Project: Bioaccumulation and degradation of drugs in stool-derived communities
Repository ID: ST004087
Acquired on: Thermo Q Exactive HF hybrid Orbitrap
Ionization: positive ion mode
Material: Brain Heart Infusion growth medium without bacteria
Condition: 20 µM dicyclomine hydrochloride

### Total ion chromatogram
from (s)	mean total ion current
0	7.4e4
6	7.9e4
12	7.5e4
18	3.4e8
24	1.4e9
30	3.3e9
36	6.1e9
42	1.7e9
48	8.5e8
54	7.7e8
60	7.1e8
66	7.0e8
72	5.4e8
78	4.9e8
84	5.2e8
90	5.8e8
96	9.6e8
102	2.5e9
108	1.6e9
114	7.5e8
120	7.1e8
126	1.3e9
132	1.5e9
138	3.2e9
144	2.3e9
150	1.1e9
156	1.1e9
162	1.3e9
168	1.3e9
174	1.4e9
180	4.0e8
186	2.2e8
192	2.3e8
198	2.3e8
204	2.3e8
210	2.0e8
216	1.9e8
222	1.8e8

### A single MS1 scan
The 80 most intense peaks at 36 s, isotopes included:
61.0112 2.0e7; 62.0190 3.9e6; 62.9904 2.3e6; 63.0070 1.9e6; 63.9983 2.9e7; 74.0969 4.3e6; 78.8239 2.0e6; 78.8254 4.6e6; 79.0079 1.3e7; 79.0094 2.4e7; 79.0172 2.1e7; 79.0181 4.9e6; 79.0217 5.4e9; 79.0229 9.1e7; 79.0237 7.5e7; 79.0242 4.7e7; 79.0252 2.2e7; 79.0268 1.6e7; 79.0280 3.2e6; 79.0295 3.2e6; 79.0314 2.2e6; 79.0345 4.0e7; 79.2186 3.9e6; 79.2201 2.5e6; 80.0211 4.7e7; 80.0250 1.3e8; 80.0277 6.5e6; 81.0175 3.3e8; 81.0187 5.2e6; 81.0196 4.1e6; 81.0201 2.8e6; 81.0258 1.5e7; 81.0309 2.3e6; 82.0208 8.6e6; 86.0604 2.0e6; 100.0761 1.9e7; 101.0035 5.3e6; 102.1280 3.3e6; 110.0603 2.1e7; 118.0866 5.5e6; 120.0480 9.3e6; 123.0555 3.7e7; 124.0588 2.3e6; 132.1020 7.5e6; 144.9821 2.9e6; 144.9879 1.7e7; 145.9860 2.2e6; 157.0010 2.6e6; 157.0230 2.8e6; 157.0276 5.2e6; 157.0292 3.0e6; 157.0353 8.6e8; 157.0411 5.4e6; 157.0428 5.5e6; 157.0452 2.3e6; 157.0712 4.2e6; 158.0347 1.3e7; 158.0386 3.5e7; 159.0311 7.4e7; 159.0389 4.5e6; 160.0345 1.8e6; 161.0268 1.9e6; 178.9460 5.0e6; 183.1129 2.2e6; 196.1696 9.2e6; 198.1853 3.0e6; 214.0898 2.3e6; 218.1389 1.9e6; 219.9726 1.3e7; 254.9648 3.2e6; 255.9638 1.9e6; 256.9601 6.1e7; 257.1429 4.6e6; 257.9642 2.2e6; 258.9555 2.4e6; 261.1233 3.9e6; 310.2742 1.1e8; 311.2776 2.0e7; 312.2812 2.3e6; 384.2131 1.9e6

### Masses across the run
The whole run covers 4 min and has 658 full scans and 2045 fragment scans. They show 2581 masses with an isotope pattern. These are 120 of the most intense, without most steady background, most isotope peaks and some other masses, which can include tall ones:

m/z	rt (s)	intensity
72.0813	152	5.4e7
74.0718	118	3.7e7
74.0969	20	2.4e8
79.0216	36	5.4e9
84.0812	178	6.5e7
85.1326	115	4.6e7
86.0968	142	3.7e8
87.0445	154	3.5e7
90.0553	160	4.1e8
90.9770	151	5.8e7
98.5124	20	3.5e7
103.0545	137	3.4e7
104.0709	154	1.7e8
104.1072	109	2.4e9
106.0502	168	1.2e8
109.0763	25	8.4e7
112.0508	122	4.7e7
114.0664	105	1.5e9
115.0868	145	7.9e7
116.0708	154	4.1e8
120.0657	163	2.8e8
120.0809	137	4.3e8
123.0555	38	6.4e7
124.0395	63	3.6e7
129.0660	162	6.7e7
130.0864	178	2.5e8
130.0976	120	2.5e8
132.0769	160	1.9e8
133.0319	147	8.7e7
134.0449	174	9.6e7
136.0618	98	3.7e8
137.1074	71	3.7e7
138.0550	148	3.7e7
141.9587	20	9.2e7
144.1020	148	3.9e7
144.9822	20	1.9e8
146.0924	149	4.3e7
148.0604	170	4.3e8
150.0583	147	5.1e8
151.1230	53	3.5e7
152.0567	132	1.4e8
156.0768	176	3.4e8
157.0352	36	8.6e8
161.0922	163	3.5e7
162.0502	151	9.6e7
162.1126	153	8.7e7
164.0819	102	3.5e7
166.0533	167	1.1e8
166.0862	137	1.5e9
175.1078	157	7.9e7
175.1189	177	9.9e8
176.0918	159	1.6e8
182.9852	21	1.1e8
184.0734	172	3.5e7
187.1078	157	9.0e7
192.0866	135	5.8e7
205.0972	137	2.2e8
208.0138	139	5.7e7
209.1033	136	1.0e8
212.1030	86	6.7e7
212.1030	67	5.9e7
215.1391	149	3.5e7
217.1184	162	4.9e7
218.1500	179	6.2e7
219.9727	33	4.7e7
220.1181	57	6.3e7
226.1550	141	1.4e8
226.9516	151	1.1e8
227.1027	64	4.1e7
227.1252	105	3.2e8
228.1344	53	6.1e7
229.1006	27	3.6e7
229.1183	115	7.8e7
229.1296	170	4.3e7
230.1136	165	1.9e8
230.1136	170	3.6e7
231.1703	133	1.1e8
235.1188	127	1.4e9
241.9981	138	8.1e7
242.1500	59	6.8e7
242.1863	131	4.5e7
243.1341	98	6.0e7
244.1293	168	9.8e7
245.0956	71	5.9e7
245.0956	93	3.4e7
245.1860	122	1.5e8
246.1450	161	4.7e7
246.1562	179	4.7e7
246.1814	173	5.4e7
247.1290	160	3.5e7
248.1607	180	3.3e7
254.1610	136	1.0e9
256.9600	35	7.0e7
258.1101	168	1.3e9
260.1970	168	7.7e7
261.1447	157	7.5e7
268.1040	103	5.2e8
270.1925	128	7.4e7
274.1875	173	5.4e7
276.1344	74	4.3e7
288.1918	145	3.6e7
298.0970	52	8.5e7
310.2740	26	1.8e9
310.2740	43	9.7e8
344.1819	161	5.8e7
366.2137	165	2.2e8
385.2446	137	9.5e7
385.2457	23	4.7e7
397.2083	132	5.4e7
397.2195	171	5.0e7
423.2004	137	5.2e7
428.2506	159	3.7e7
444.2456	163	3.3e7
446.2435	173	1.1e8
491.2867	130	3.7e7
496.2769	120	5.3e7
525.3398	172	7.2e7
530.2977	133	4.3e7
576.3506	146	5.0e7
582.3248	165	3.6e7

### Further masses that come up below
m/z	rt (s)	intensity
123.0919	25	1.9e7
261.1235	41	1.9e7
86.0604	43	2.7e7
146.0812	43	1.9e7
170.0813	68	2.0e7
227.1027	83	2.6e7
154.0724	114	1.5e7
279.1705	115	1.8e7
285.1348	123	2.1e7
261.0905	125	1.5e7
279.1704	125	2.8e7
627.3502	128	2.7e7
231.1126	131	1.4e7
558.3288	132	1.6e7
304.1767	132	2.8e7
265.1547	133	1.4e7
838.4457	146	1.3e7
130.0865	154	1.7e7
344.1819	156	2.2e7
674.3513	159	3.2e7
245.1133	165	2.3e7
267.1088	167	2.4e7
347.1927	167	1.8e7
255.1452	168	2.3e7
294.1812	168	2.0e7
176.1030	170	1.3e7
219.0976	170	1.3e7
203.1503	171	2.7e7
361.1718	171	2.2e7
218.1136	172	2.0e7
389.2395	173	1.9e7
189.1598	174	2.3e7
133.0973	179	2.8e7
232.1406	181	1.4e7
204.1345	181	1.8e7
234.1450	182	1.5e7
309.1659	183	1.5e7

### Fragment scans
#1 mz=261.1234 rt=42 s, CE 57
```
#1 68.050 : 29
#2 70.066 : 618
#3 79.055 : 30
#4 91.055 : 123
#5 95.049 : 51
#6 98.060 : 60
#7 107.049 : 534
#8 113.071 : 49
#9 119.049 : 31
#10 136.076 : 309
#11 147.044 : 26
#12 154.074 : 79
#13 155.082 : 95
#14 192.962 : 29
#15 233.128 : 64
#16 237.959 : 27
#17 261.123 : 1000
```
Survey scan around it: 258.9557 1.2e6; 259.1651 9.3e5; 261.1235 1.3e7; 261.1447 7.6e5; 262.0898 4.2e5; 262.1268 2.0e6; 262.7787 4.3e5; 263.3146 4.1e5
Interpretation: Level 2: cyclo(tyrosyl-prolyl) | C14H16N2O3 | [M+H]+ | O=C1C(Cc2ccc(O)cc2)N=C(O)C2CCCN12. Compound class: Organic acids and derivatives > Carboxylic acids and derivatives.
Peak formulas, by exact mass: 70.066: C4H8N+ pyrrolinium (proline/pyrrolidine immonium); 79.055: C6H7+; 91.055: C7H7+ benzyl/tropylium; 95.049: C6H7O+ from *c1ccc(O)cc1; 98.060: C5H8NO+; 107.049: C7H7O+ hydroxybenzyl; 113.071: C5H9N2O+; 119.049: C8H7O+; 136.076: C8H10NO+ tyrosine immonium; 147.044: C9H7O2+; 154.074: C7H10N2O2+•; 155.082: C7H11N2O2+ from *C1N=C(O)C2CCCN2C1=O; 233.128: C13H17N2O2+; 261.123: C14H17N2O3+ (precursor)

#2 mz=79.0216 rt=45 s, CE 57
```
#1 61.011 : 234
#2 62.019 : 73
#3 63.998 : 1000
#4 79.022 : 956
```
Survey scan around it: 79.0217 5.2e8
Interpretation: C2H6OS, seen as [M+H]+; assigned to Dimethyl sulfoxide, C[S+](C)[O-]. (p = 0.90).
Candidates for C2H6OS [M+H]+, with the chance of each: Dimethyl sulfoxide, C[S+](C)[O-] 0.90; other 0.10
Peak formulas, by exact mass: 61.011: C2H5S+; 79.022: C2H7OS+ (precursor)

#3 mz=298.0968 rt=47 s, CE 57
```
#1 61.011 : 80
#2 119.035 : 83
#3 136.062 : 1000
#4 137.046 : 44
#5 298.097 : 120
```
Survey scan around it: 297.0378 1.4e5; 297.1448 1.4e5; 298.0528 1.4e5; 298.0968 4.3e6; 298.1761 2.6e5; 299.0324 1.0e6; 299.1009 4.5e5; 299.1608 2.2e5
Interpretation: C11H15N5O3S, seen as [M+H]+. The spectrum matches 5'-methylthioadenosine, CSCC1OC(n2cnc3c(N)ncnc32)C(O)C1O (MSI level 2). Regioisomers cannot be ruled out by MS2. Class: Nucleosides, nucleotides, and analogues > 5-deoxyribonucleosides.
Peak formulas, by exact mass: 61.011: C2H5S+; 119.035: C5H3N4+; 136.062: C5H6N5+ protonated adenine; 137.046: C5H5N4O+; 298.097: C11H16N5O3S+ (precursor)

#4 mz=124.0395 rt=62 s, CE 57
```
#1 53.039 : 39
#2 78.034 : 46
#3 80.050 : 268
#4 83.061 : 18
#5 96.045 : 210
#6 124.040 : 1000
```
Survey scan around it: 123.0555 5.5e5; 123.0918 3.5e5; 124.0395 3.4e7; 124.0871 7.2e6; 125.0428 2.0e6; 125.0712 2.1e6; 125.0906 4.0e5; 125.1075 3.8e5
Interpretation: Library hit: nicotinic acid; C6H5NO2; [M+H]+; O=C(O)c1cccnc1. The spectrum does not separate it from Isonicotinic acid (O=C(O)c1ccncc1). (Pyridines and derivatives).
Peak formulas, by exact mass: 53.039: C4H5+; 78.034: C5H4N+; 80.050: C5H6N+; 96.045: C5H6NO+; 124.040: C6H6NO2+ (precursor)

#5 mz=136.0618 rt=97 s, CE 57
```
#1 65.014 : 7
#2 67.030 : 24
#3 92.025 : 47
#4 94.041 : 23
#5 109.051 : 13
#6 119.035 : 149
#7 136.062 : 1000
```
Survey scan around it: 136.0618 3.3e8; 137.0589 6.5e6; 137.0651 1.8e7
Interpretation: [M+H]+, C5H5N5, Nc1nc[nH]c2ncnc1-2, Adenine [level 2] Isomers are not excluded. Belongs to Imidazopyrimidines.
Peak formulas, by exact mass: 65.014: C3HN2+; 67.030: C3H3N2+; 92.025: C4H2N3+; 94.041: C4H4N3+; 109.051: C4H5N4+; 119.035: C5H3N4+; 136.062: C5H6N5+ (precursor)

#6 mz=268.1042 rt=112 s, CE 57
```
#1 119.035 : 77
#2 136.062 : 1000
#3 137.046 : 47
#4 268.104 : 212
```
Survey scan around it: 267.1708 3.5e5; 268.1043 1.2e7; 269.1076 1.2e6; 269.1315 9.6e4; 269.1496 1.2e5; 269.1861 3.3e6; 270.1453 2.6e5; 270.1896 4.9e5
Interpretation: Neutral formula C10H13N5O4 ([M+H]+); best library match Adenosine, SMILES Nc1ncnc2c1ncn2C1OC(CO)C(O)C1O. No standard was run, so an isomer is possible. Compound class: Nucleosides, nucleotides, and analogues > Purine nucleosides.
Peak formulas, by exact mass: 119.035: C5H3N4+; 136.062: C5H6N5+ protonated adenine; 137.046: C5H5N4O+; 268.104: C10H14N5O4+ (precursor)

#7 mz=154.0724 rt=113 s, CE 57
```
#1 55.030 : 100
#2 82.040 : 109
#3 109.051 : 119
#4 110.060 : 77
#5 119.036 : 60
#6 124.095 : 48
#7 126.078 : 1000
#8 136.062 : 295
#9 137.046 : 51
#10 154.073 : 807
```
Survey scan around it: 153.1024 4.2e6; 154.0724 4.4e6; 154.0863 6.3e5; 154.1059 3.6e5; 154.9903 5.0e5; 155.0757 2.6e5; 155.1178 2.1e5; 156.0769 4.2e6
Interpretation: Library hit: Nc1ncnc(N)c1NC=O; C5H7N5O; [M+H]+. Isomers are not excluded. Compound class: Organoheterocyclic compounds / Diazines.
Peak formulas, by exact mass: 55.030: C2H3N2+; 82.040: C3H4N3+; 109.051: C4H5N4+; 119.036: C5H3N4+; 136.062: C5H6N5+; 137.046: C5H5N4O+; 154.073: C5H8N5O+ (precursor)

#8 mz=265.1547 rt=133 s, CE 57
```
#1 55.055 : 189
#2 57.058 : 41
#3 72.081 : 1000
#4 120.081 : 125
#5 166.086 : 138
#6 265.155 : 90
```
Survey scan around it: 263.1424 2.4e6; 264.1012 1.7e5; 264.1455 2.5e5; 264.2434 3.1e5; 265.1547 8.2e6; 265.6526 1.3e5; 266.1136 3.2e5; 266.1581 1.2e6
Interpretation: [M+H]+, C14H20N2O3, CC(C)C(N)C(=O)NC(Cc1ccccc1)C(=O)O, Valylphenylalanine [level 2]. Class: Organic acids and derivatives / Carboxylic acids and derivatives.
Peak formulas, by exact mass: 55.055: C4H7+; 72.081: C4H10N+ valine immonium; 120.081: C8H10N+ phenylalanine immonium; 166.086: C9H12NO2+ from *NC(Cc1ccccc1)C(=O)O; 265.155: C14H21N2O3+ (precursor)

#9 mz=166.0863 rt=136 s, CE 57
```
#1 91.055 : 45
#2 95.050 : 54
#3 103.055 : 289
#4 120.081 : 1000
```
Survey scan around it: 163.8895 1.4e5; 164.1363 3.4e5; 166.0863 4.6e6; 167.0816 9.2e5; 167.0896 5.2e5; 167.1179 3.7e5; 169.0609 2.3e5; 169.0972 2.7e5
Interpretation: [M+H]+, C9H11NO2, NC(Cc1ccccc1)C(=O)O, Phenylalanine [level 2]. Class: Organic acids and derivatives / Carboxylic acids and derivatives.
Peak formulas, by exact mass: 91.055: C7H7+ benzyl/tropylium; 95.050: C6H7O+; 103.055: C8H7+; 120.081: C8H10N+ phenylalanine immonium

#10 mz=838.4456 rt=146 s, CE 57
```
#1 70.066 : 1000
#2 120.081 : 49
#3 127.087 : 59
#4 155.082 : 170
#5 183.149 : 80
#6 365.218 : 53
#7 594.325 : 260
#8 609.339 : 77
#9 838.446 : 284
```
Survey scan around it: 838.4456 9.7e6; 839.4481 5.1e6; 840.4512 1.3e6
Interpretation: [M+H]+ of C41H59N9O10; a weak lead is CCC(C)C(NC(=O)C1CCCN1C(=O)CNC(=O)C1CCCN1C(=O)C(Cc1ccccc1)NC(=O)C1CCCN1)C(=O)N1CCCC1C(=O)NC(CC(N)=O)C(=O)O or something close to it. (p = 0.50).
Candidates for C41H59N9O10 [M+H]+, with the chance of each: CCC(C)C(NC(=O)C1CCCN1C(=O)CNC(=O)C1CCCN1C(=O)C(Cc1ccccc1)NC(=O)C1CCCN1)C(=O)N1CCCC1C(=O)NC(CC(N)=O)C(=O)O 0.42; CC(C)CC(NC(=O)C1CCCN1C(=O)CNC(=O)C1CCCN1C(=O)C(Cc1ccccc1)NC(=O)C1CCCN1)C(=O)N1CCCC1C(=O)NC(CC(N)=O)C(=O)O (in silico) 0.03; other 0.55
Peak formulas, by exact mass: 70.066: C4H8N+; 120.081: C8H10N+; 127.087: C6H11N2O+; 155.082: C7H11N2O2+; 183.149: C10H19N2O+; 365.218: C17H33O8+; 609.339: C31H49N2O10+; 838.446: C41H60N9O10+ (precursor)

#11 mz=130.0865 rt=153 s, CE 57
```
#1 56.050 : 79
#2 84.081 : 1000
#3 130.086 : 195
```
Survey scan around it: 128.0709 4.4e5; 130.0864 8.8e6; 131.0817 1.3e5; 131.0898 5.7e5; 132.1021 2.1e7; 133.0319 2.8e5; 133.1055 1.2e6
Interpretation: Tentatively Pipecolic acid, O=C(O)C1CCCCN1 (C6H11NO2, [M+H]+). (p = 0.67). Class: Carboxylic acids and derivatives.
Candidates for C6H11NO2 [M+H]+, with the chance of each: Pipecolic acid, O=C(O)C1CCCCN1 0.67; other 0.33
Peak formulas, by exact mass: 56.050: C3H6N+; 84.081: C5H10N+; 130.086: C6H12NO2+ (precursor)

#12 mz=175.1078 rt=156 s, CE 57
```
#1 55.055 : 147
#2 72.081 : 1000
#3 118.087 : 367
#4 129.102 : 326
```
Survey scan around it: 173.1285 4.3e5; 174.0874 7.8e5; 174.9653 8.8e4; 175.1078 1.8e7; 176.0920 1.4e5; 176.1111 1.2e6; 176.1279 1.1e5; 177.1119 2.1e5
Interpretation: Putatively Gly-Val (C7H14N2O3, [M+H]+): CC(C)C(N=C(O)CN)C(=O)O Isomers are not excluded. (Carboxylic acids and derivatives).
Peak formulas, by exact mass: 55.055: C4H7+; 72.081: C4H10N+ valine immonium; 118.087: C5H12NO2+; 129.102: C6H13N2O+

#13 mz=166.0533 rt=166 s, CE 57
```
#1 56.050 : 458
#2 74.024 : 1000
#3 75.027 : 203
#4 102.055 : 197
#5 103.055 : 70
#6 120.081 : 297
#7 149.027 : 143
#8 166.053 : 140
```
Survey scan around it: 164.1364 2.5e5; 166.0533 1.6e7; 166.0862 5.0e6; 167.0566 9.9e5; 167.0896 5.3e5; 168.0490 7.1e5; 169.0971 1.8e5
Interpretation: Neutral formula C5H11NO3S ([M+H]+); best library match Methionine sulfoxide, SMILES CS(=O)CCC(N)C(=O)O. A positional isomer or stereoisomer could give the same spectrum. (Organic acids and derivatives / Carboxylic acids and derivatives).
Peak formulas, by exact mass: 56.050: C3H6N+; 74.024: C2H4NO2+; 102.055: C4H8NO2+ from *CCC(N)C(=O)O; 149.027: C5H9O3S+; 166.053: C5H12NO3S+ (precursor)

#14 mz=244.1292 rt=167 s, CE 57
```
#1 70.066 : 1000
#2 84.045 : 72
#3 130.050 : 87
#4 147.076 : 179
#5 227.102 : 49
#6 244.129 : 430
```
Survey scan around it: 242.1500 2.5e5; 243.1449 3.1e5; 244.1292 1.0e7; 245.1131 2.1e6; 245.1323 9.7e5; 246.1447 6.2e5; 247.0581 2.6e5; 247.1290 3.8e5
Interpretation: [M+H]+ of C10H17N3O4; probably Pro-Gln, NC(=O)CCC(NC(=O)C1CCCN1)C(=O)O or a near isomer. (p = 0.83). Class: Carboxylic acids and derivatives.
Peak formulas, by exact mass: 70.066: C4H8N+; 84.045: C4H6NO+; 130.050: C5H8NO3+; 147.076: C5H11N2O3+; 227.102: C10H15N2O4+; 244.129: C10H18N3O4+ (precursor)

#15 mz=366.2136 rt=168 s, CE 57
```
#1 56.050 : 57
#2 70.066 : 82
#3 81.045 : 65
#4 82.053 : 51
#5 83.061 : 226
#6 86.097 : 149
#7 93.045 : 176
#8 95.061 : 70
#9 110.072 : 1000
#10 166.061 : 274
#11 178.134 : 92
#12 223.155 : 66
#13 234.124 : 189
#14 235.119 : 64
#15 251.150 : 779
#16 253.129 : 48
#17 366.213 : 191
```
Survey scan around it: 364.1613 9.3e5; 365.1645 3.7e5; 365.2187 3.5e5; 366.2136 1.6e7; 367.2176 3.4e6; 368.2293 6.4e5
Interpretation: [M+H]+ of C17H27N5O4; a weak lead is CC(C)CC(N)C(=O)NC(Cc1cnc[nH]1)C(=O)N1CCCC1C(=O)O or something close to it. (p = 0.52).
Candidates for C17H27N5O4 [M+H]+, with the chance of each: CC(C)CC(N)C(=O)NC(Cc1cnc[nH]1)C(=O)N1CCCC1C(=O)O 0.39; CCC(C)C(N)C(=O)NC(Cc1cnc[nH]1)C(=O)N1CCCC1C(=O)O 0.17; other 0.44
Peak formulas, by exact mass: 56.050: C3H6N+; 70.066: C4H8N+; 81.045: C4H5N2+; 83.061: C4H7N2+; 86.097: C5H12N+; 93.045: C5H5N2+; 95.061: C5H7N2+; 110.072: C5H8N3+; 166.061: C7H8N3O2+; 178.134: C10H16N3+; 223.155: C11H19N4O+; 234.124: C12H16N3O2+; 251.150: C12H19N4O2+; 366.213: C17H28N5O4+ (precursor)

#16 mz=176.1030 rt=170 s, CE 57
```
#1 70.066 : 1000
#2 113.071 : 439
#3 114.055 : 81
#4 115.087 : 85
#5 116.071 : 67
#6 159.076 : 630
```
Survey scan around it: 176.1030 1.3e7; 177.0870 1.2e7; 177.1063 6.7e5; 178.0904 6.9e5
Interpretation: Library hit: Citrulline; C6H13N3O3; [M+H]+; NC(=O)NCCCC(N)C(=O)O. (Organic acids and derivatives > Carboxylic acids and derivatives).
Peak formulas, by exact mass: 70.066: C4H8N+; 113.071: C5H9N2O+; 114.055: C5H8NO2+; 115.087: C5H11N2O+; 116.071: C5H10NO2+ from *CCCC(N)C(=O)O; 159.076: C6H11N2O3+

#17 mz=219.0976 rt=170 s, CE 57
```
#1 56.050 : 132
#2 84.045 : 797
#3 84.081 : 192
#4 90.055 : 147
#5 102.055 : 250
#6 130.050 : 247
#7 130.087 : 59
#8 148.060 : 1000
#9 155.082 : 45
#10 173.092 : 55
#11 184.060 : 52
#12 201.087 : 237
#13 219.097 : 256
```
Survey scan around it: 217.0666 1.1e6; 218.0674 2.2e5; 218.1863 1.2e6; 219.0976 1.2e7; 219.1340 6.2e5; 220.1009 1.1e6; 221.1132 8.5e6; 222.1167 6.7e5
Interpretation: [M+H]+ of C8H14N2O5; probably Alanine glutamate, CC(N)C(=O)NC(CCC(=O)O)C(=O)O or a near isomer. (p = 0.81). Class: Carboxylic acids and derivatives.
Peak formulas, by exact mass: 56.050: C3H6N+; 84.045: C4H6NO+; 84.081: C5H10N+; 90.055: C3H8NO2+; 102.055: C4H8NO2+; 130.050: C5H8NO3+; 130.087: C6H12NO2+; 148.060: C5H10NO4+; 155.082: C7H11N2O2+; 173.092: C7H13N2O3+; 184.060: C8H10NO4+; 201.087: C8H13N2O4+; 219.097: C8H15N2O5+ (precursor)

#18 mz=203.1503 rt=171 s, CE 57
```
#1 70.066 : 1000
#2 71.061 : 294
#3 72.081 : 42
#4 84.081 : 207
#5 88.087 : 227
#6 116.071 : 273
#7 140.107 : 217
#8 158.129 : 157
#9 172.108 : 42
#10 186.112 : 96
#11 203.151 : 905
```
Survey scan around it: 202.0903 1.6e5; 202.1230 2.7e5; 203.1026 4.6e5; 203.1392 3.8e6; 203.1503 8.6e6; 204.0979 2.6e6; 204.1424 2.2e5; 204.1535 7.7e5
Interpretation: Tentatively Symmetric dimethylarginine, CN=C(NC)NCCCC(N)C(=O)O (C8H18N4O2, [M+H]+). (p = 0.50). Class: Carboxylic acids and derivatives.
Candidates for C8H18N4O2 [M+H]+, with the chance of each: Symmetric dimethylarginine, CN=C(NC)NCCCC(N)C(=O)O 0.50; N,N-dimethylarginine, [H]N=C(NCCCC(N)C(=O)O)N(C)C 0.12; other 0.38
Peak formulas, by exact mass: 70.066: C4H8N+; 71.061: C3H7N2+; 72.081: C4H10N+; 84.081: C5H10N+; 88.087: C3H10N3+; 116.071: C5H10NO2+; 158.129: C7H16N3O+; 172.108: C7H14N3O2+; 203.151: C8H19N4O2+ (precursor)

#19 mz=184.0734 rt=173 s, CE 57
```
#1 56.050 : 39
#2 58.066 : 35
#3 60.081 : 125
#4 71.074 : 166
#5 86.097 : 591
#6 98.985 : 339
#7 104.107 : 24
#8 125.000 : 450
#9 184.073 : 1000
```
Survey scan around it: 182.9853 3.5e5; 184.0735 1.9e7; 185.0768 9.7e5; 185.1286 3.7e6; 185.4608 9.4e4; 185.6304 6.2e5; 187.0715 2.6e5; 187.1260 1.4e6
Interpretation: Level 2: Phosphocholine | C5H15NO4P | [M]+ | O(CC[N+](C)(C)C)P(=O)(O)O No standard was run, so an isomer is possible. (Organic nitrogen compounds > Organonitrogen compounds).
Peak formulas, by exact mass: 56.050: C3H6N+; 58.066: C3H8N+ dimethyliminium; 60.081: C3H10N+ protonated trimethylamine; 86.097: C5H12N+; 98.985: H4O4P+; 104.107: C5H14NO+ choline; 125.000: C2H6O4P+; 184.073: C5H15NO4P+ (precursor)

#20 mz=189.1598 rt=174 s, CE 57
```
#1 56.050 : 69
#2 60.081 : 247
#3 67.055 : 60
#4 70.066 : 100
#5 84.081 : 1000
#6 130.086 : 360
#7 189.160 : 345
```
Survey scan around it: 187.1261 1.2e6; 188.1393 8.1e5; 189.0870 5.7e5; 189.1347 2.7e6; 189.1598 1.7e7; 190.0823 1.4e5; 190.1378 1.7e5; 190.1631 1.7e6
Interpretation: C9H20N2O2, seen as [M+H]+. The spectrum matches Nepsilon,nepsilon,nepsilon-trimethyllysine, C[N+](C)(C)CCCCC(N)C(=O)[O-] (MSI level 2). (Organic acids and derivatives / Carboxylic acids and derivatives).
Peak formulas, by exact mass: 56.050: C3H6N+; 60.081: C3H10N+ protonated trimethylamine; 67.055: C5H7+; 84.081: C5H10N+; 130.086: C6H12NO2+; 189.160: C9H21N2O2+ (precursor)

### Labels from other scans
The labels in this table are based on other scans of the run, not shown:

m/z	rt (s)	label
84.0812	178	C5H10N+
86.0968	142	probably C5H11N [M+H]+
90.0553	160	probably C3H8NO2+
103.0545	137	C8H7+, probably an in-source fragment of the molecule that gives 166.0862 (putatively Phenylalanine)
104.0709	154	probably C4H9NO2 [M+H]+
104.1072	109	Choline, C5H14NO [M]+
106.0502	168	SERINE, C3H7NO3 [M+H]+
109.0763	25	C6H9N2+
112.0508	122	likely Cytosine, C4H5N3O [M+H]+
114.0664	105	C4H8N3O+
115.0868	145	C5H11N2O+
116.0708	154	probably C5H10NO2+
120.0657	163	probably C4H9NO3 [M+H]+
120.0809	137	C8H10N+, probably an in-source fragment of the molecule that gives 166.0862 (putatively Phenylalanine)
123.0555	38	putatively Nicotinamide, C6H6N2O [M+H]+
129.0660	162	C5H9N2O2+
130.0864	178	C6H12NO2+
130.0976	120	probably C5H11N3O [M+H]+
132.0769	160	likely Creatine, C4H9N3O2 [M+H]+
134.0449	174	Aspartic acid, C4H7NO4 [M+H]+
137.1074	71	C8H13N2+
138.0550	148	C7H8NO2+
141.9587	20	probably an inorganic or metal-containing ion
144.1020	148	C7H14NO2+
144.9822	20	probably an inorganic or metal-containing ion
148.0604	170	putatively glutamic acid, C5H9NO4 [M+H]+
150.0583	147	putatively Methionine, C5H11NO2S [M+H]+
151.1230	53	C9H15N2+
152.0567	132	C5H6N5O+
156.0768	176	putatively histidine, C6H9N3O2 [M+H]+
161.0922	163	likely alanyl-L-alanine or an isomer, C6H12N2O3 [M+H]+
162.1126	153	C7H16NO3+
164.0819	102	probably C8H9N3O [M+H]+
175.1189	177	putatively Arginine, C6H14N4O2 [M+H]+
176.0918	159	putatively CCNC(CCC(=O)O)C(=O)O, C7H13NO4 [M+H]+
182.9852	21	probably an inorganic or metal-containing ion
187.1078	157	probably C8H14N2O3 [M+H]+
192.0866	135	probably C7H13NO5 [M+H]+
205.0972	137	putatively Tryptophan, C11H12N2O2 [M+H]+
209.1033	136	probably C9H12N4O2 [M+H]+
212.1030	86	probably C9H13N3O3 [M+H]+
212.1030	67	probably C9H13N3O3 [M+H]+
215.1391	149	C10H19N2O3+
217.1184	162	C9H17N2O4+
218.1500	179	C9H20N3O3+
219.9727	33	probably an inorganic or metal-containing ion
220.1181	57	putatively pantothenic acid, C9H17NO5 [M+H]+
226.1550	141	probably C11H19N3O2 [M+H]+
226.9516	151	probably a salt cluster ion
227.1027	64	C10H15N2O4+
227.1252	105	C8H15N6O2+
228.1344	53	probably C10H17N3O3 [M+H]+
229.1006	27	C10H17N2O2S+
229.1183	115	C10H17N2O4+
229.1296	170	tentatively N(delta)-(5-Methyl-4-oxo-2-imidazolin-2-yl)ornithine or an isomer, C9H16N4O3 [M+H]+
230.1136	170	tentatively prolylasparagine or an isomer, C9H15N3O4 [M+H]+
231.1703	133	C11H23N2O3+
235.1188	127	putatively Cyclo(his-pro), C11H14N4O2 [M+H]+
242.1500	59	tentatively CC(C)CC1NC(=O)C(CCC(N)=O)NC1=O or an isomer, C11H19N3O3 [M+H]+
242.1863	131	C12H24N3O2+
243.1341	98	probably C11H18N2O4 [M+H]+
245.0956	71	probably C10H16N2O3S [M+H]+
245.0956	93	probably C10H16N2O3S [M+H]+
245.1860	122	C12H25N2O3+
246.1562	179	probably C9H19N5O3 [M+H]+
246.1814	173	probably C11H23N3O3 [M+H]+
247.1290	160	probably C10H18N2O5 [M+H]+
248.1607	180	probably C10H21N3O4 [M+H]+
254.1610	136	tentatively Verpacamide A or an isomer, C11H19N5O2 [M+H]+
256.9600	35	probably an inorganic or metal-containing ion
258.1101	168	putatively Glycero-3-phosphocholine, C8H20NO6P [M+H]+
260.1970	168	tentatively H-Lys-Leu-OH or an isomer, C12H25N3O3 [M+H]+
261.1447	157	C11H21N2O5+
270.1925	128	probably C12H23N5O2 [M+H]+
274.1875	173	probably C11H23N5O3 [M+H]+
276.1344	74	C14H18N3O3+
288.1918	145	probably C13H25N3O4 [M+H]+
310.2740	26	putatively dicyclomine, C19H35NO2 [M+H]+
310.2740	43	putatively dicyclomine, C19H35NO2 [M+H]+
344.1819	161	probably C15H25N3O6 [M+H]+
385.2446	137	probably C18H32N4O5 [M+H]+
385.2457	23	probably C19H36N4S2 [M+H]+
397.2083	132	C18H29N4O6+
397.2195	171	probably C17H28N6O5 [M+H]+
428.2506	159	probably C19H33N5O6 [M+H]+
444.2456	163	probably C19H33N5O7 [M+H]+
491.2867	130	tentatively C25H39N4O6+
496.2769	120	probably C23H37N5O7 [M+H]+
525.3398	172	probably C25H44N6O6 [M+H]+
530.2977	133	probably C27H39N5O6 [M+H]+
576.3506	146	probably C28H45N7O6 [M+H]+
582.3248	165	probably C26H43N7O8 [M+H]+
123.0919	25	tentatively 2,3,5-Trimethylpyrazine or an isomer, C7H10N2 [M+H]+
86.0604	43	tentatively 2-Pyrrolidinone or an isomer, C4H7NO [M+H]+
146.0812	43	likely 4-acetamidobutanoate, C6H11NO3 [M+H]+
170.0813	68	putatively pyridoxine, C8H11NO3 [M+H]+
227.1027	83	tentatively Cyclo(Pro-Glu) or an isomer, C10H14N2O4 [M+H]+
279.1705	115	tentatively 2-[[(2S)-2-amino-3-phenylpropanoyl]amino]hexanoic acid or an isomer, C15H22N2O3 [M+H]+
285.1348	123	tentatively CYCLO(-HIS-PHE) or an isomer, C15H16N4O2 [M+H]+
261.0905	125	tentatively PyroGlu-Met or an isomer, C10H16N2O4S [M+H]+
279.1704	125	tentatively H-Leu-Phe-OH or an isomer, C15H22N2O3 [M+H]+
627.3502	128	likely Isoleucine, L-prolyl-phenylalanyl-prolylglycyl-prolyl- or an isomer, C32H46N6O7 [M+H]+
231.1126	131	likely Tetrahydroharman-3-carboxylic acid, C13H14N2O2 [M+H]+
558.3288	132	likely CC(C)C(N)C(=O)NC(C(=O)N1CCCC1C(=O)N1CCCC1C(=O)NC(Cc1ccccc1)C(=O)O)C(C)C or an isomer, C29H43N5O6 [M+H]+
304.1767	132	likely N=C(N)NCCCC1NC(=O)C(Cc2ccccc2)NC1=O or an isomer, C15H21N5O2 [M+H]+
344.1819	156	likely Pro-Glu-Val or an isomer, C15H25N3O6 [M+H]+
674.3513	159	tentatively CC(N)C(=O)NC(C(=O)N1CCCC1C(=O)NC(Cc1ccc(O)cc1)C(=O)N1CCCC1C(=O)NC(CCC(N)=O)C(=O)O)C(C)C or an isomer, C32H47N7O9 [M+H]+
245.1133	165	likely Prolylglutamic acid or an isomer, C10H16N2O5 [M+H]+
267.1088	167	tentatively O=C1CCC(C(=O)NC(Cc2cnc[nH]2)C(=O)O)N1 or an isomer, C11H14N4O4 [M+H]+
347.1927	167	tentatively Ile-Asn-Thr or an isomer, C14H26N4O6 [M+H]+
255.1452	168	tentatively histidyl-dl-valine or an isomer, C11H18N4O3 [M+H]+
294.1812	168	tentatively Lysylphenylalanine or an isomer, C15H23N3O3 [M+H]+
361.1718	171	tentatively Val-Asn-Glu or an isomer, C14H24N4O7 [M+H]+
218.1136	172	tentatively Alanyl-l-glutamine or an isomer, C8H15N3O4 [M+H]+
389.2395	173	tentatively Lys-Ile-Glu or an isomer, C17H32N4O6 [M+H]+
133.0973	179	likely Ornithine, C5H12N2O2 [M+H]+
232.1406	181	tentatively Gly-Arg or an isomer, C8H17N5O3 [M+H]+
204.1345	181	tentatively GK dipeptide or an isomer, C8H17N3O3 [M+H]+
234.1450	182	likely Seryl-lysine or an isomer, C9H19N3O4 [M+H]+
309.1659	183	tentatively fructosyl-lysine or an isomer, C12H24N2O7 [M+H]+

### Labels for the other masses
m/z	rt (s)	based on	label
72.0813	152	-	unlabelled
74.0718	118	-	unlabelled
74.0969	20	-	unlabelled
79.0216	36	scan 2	Dimethyl sulfoxide, C2H6OS [M+H]+, usually a lab contaminant
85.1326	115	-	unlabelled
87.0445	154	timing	probably [M+H-NH3]+ of the molecule that gives 104.0709 (C4H9NO2)
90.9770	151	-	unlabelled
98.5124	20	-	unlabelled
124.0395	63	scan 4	putatively nicotinic acid or an isomer, C6H5NO2 [M+H]+
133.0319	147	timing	probably [M+H-NH3]+ of the molecule that gives 150.0583 (putatively Methionine)
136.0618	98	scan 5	putatively Adenine, C5H5N5 [M+H]+
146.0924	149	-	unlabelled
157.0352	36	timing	probably [2M+H]+ of the molecule that gives 79.0216 (Dimethyl sulfoxide), usually a lab contaminant
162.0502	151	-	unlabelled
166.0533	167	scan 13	putatively Methionine sulfoxide, C5H11NO3S [M+H]+
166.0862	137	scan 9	putatively Phenylalanine, C9H11NO2 [M+H]+
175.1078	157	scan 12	putatively Gly-Val, C7H14N2O3 [M+H]+
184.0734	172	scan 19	putatively Phosphocholine, C5H15NO4P [M]+
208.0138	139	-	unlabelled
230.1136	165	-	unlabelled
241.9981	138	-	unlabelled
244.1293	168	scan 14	likely Pro-Gln or an isomer, C10H17N3O4 [M+H]+
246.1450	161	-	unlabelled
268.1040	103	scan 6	putatively Adenosine, C10H13N5O4 [M+H]+
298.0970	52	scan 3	putatively 5'-methylthioadenosine, C11H15N5O3S [M+H]+
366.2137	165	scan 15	tentatively CC(C)CC(N)C(=O)NC(Cc1cnc[nH]1)C(=O)N1CCCC1C(=O)O or an isomer, C17H27N5O4 [M+H]+
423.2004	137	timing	probably [M+K]+ of the molecule that gives 385.2446 (C18H32N4O5)
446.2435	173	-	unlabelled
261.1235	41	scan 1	putatively cyclo(tyrosyl-prolyl), C14H16N2O3 [M+H]+
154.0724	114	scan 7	putatively Nc1ncnc(N)c1NC=O, C5H7N5O [M+H]+
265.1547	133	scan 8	putatively Valylphenylalanine, C14H20N2O3 [M+H]+
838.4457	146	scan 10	tentatively CCC(C)C(NC(=O)C1CCCN1C(=O)CNC(=O)C1CCCN1C(=O)C(Cc1ccccc1)NC(=O)C1CCCN1)C(=O)N1CCCC1C(=O)NC(CC(N)=O)C(=O)O or an isomer, C41H59N9O10 [M+H]+
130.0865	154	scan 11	tentatively Pipecolic acid, C6H11NO2 [M+H]+
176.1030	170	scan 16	putatively Citrulline, C6H13N3O3 [M+H]+
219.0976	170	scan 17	likely Alanine glutamate or an isomer, C8H14N2O5 [M+H]+
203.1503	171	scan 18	tentatively Symmetric dimethylarginine, C8H18N4O2 [M+H]+
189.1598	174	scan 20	putatively Nepsilon,nepsilon,nepsilon-trimethyllysine, C9H20N2O2 [M+H]+

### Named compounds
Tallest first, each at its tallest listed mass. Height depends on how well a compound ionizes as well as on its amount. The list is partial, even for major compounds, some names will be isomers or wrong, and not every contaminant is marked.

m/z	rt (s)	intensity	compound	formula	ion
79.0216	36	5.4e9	Dimethyl sulfoxide, usually a lab contaminant	C2H6OS	[M+H]+
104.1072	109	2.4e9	Choline	C5H14NO	[M]+
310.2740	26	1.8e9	putatively dicyclomine	C19H35NO2	[M+H]+
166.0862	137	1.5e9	putatively Phenylalanine	C9H11NO2	[M+H]+
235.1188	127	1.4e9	putatively Cyclo(his-pro)	C11H14N4O2	[M+H]+
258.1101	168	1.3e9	putatively Glycero-3-phosphocholine	C8H20NO6P	[M+H]+
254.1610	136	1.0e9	tentatively Verpacamide A or an isomer	C11H19N5O2	[M+H]+
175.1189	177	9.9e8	putatively Arginine	C6H14N4O2	[M+H]+
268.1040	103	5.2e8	putatively Adenosine	C10H13N5O4	[M+H]+
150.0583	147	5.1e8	putatively Methionine	C5H11NO2S	[M+H]+
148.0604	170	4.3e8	putatively glutamic acid	C5H9NO4	[M+H]+
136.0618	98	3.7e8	putatively Adenine	C5H5N5	[M+H]+
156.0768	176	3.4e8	putatively histidine	C6H9N3O2	[M+H]+
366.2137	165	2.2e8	tentatively CC(C)CC(N)C(=O)NC(Cc1cnc[nH]1)C(=O)N1CCCC1C(=O)O or an isomer	C17H27N5O4	[M+H]+
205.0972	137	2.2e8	putatively Tryptophan	C11H12N2O2	[M+H]+
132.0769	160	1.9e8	likely Creatine	C4H9N3O2	[M+H]+
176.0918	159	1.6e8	putatively CCNC(CCC(=O)O)C(=O)O	C7H13NO4	[M+H]+
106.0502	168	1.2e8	SERINE	C3H7NO3	[M+H]+
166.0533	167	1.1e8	putatively Methionine sulfoxide	C5H11NO3S	[M+H]+
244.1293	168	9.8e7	likely Pro-Gln or an isomer	C10H17N3O4	[M+H]+
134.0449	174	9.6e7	Aspartic acid	C4H7NO4	[M+H]+
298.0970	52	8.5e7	putatively 5'-methylthioadenosine	C11H15N5O3S	[M+H]+
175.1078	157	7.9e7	putatively Gly-Val	C7H14N2O3	[M+H]+
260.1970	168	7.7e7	tentatively H-Lys-Leu-OH or an isomer	C12H25N3O3	[M+H]+
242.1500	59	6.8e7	tentatively CC(C)CC1NC(=O)C(CCC(N)=O)NC1=O or an isomer	C11H19N3O3	[M+H]+
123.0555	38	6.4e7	putatively Nicotinamide	C6H6N2O	[M+H]+
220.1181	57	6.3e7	putatively pantothenic acid	C9H17NO5	[M+H]+
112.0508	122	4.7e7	likely Cytosine	C4H5N3O	[M+H]+
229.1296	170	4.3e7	tentatively N(delta)-(5-Methyl-4-oxo-2-imidazolin-2-yl)ornithine or an isomer	C9H16N4O3	[M+H]+
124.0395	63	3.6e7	putatively nicotinic acid or an isomer	C6H5NO2	[M+H]+
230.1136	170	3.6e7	tentatively prolylasparagine or an isomer	C9H15N3O4	[M+H]+
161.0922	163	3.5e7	likely alanyl-L-alanine or an isomer	C6H12N2O3	[M+H]+
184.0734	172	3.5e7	putatively Phosphocholine	C5H15NO4P	[M]+
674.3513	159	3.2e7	tentatively CC(N)C(=O)NC(C(=O)N1CCCC1C(=O)NC(Cc1ccc(O)cc1)C(=O)N1CCCC1C(=O)NC(CCC(N)=O)C(=O)O)C(C)C or an isomer	C32H47N7O9	[M+H]+
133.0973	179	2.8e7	likely Ornithine	C5H12N2O2	[M+H]+
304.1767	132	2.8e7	likely N=C(N)NCCCC1NC(=O)C(Cc2ccccc2)NC1=O or an isomer	C15H21N5O2	[M+H]+
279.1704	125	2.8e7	tentatively H-Leu-Phe-OH or an isomer	C15H22N2O3	[M+H]+
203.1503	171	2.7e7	tentatively Symmetric dimethylarginine	C8H18N4O2	[M+H]+
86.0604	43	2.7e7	tentatively 2-Pyrrolidinone or an isomer	C4H7NO	[M+H]+
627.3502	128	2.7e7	likely Isoleucine, L-prolyl-phenylalanyl-prolylglycyl-prolyl- or an isomer	C32H46N6O7	[M+H]+
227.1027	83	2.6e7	tentatively Cyclo(Pro-Glu) or an isomer	C10H14N2O4	[M+H]+
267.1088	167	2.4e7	tentatively O=C1CCC(C(=O)NC(Cc2cnc[nH]2)C(=O)O)N1 or an isomer	C11H14N4O4	[M+H]+
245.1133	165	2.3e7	likely Prolylglutamic acid or an isomer	C10H16N2O5	[M+H]+
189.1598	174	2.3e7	putatively Nepsilon,nepsilon,nepsilon-trimethyllysine	C9H20N2O2	[M+H]+
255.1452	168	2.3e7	tentatively histidyl-dl-valine or an isomer	C11H18N4O3	[M+H]+
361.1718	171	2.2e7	tentatively Val-Asn-Glu or an isomer	C14H24N4O7	[M+H]+
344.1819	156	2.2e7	likely Pro-Glu-Val or an isomer	C15H25N3O6	[M+H]+
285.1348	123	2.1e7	tentatively CYCLO(-HIS-PHE) or an isomer	C15H16N4O2	[M+H]+
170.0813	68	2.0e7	putatively pyridoxine	C8H11NO3	[M+H]+
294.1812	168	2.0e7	tentatively Lysylphenylalanine or an isomer	C15H23N3O3	[M+H]+
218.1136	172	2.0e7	tentatively Alanyl-l-glutamine or an isomer	C8H15N3O4	[M+H]+
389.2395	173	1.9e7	tentatively Lys-Ile-Glu or an isomer	C17H32N4O6	[M+H]+
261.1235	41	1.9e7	putatively cyclo(tyrosyl-prolyl)	C14H16N2O3	[M+H]+
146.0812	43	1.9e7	likely 4-acetamidobutanoate	C6H11NO3	[M+H]+
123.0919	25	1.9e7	tentatively 2,3,5-Trimethylpyrazine or an isomer	C7H10N2	[M+H]+
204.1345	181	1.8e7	tentatively GK dipeptide or an isomer	C8H17N3O3	[M+H]+
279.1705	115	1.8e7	tentatively 2-[[(2S)-2-amino-3-phenylpropanoyl]amino]hexanoic acid or an isomer	C15H22N2O3	[M+H]+
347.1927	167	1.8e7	tentatively Ile-Asn-Thr or an isomer	C14H26N4O6	[M+H]+
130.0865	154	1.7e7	tentatively Pipecolic acid	C6H11NO2	[M+H]+
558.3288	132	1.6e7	likely CC(C)C(N)C(=O)NC(C(=O)N1CCCC1C(=O)N1CCCC1C(=O)NC(Cc1ccccc1)C(=O)O)C(C)C or an isomer	C29H43N5O6	[M+H]+
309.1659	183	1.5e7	tentatively fructosyl-lysine or an isomer	C12H24N2O7	[M+H]+
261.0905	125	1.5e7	tentatively PyroGlu-Met or an isomer	C10H16N2O4S	[M+H]+
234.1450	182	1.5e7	likely Seryl-lysine or an isomer	C9H19N3O4	[M+H]+
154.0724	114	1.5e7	putatively Nc1ncnc(N)c1NC=O	C5H7N5O	[M+H]+
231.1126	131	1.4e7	likely Tetrahydroharman-3-carboxylic acid	C13H14N2O2	[M+H]+
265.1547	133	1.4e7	putatively Valylphenylalanine	C14H20N2O3	[M+H]+
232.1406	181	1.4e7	tentatively Gly-Arg or an isomer	C8H17N5O3	[M+H]+
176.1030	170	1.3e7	putatively Citrulline	C6H13N3O3	[M+H]+
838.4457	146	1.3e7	tentatively CCC(C)C(NC(=O)C1CCCN1C(=O)CNC(=O)C1CCCN1C(=O)C(Cc1ccccc1)NC(=O)C1CCCN1)C(=O)N1CCCC1C(=O)NC(CC(N)=O)C(=O)O or an isomer	C41H59N9O10	[M+H]+
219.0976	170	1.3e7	likely Alanine glutamate or an isomer	C8H14N2O5	[M+H]+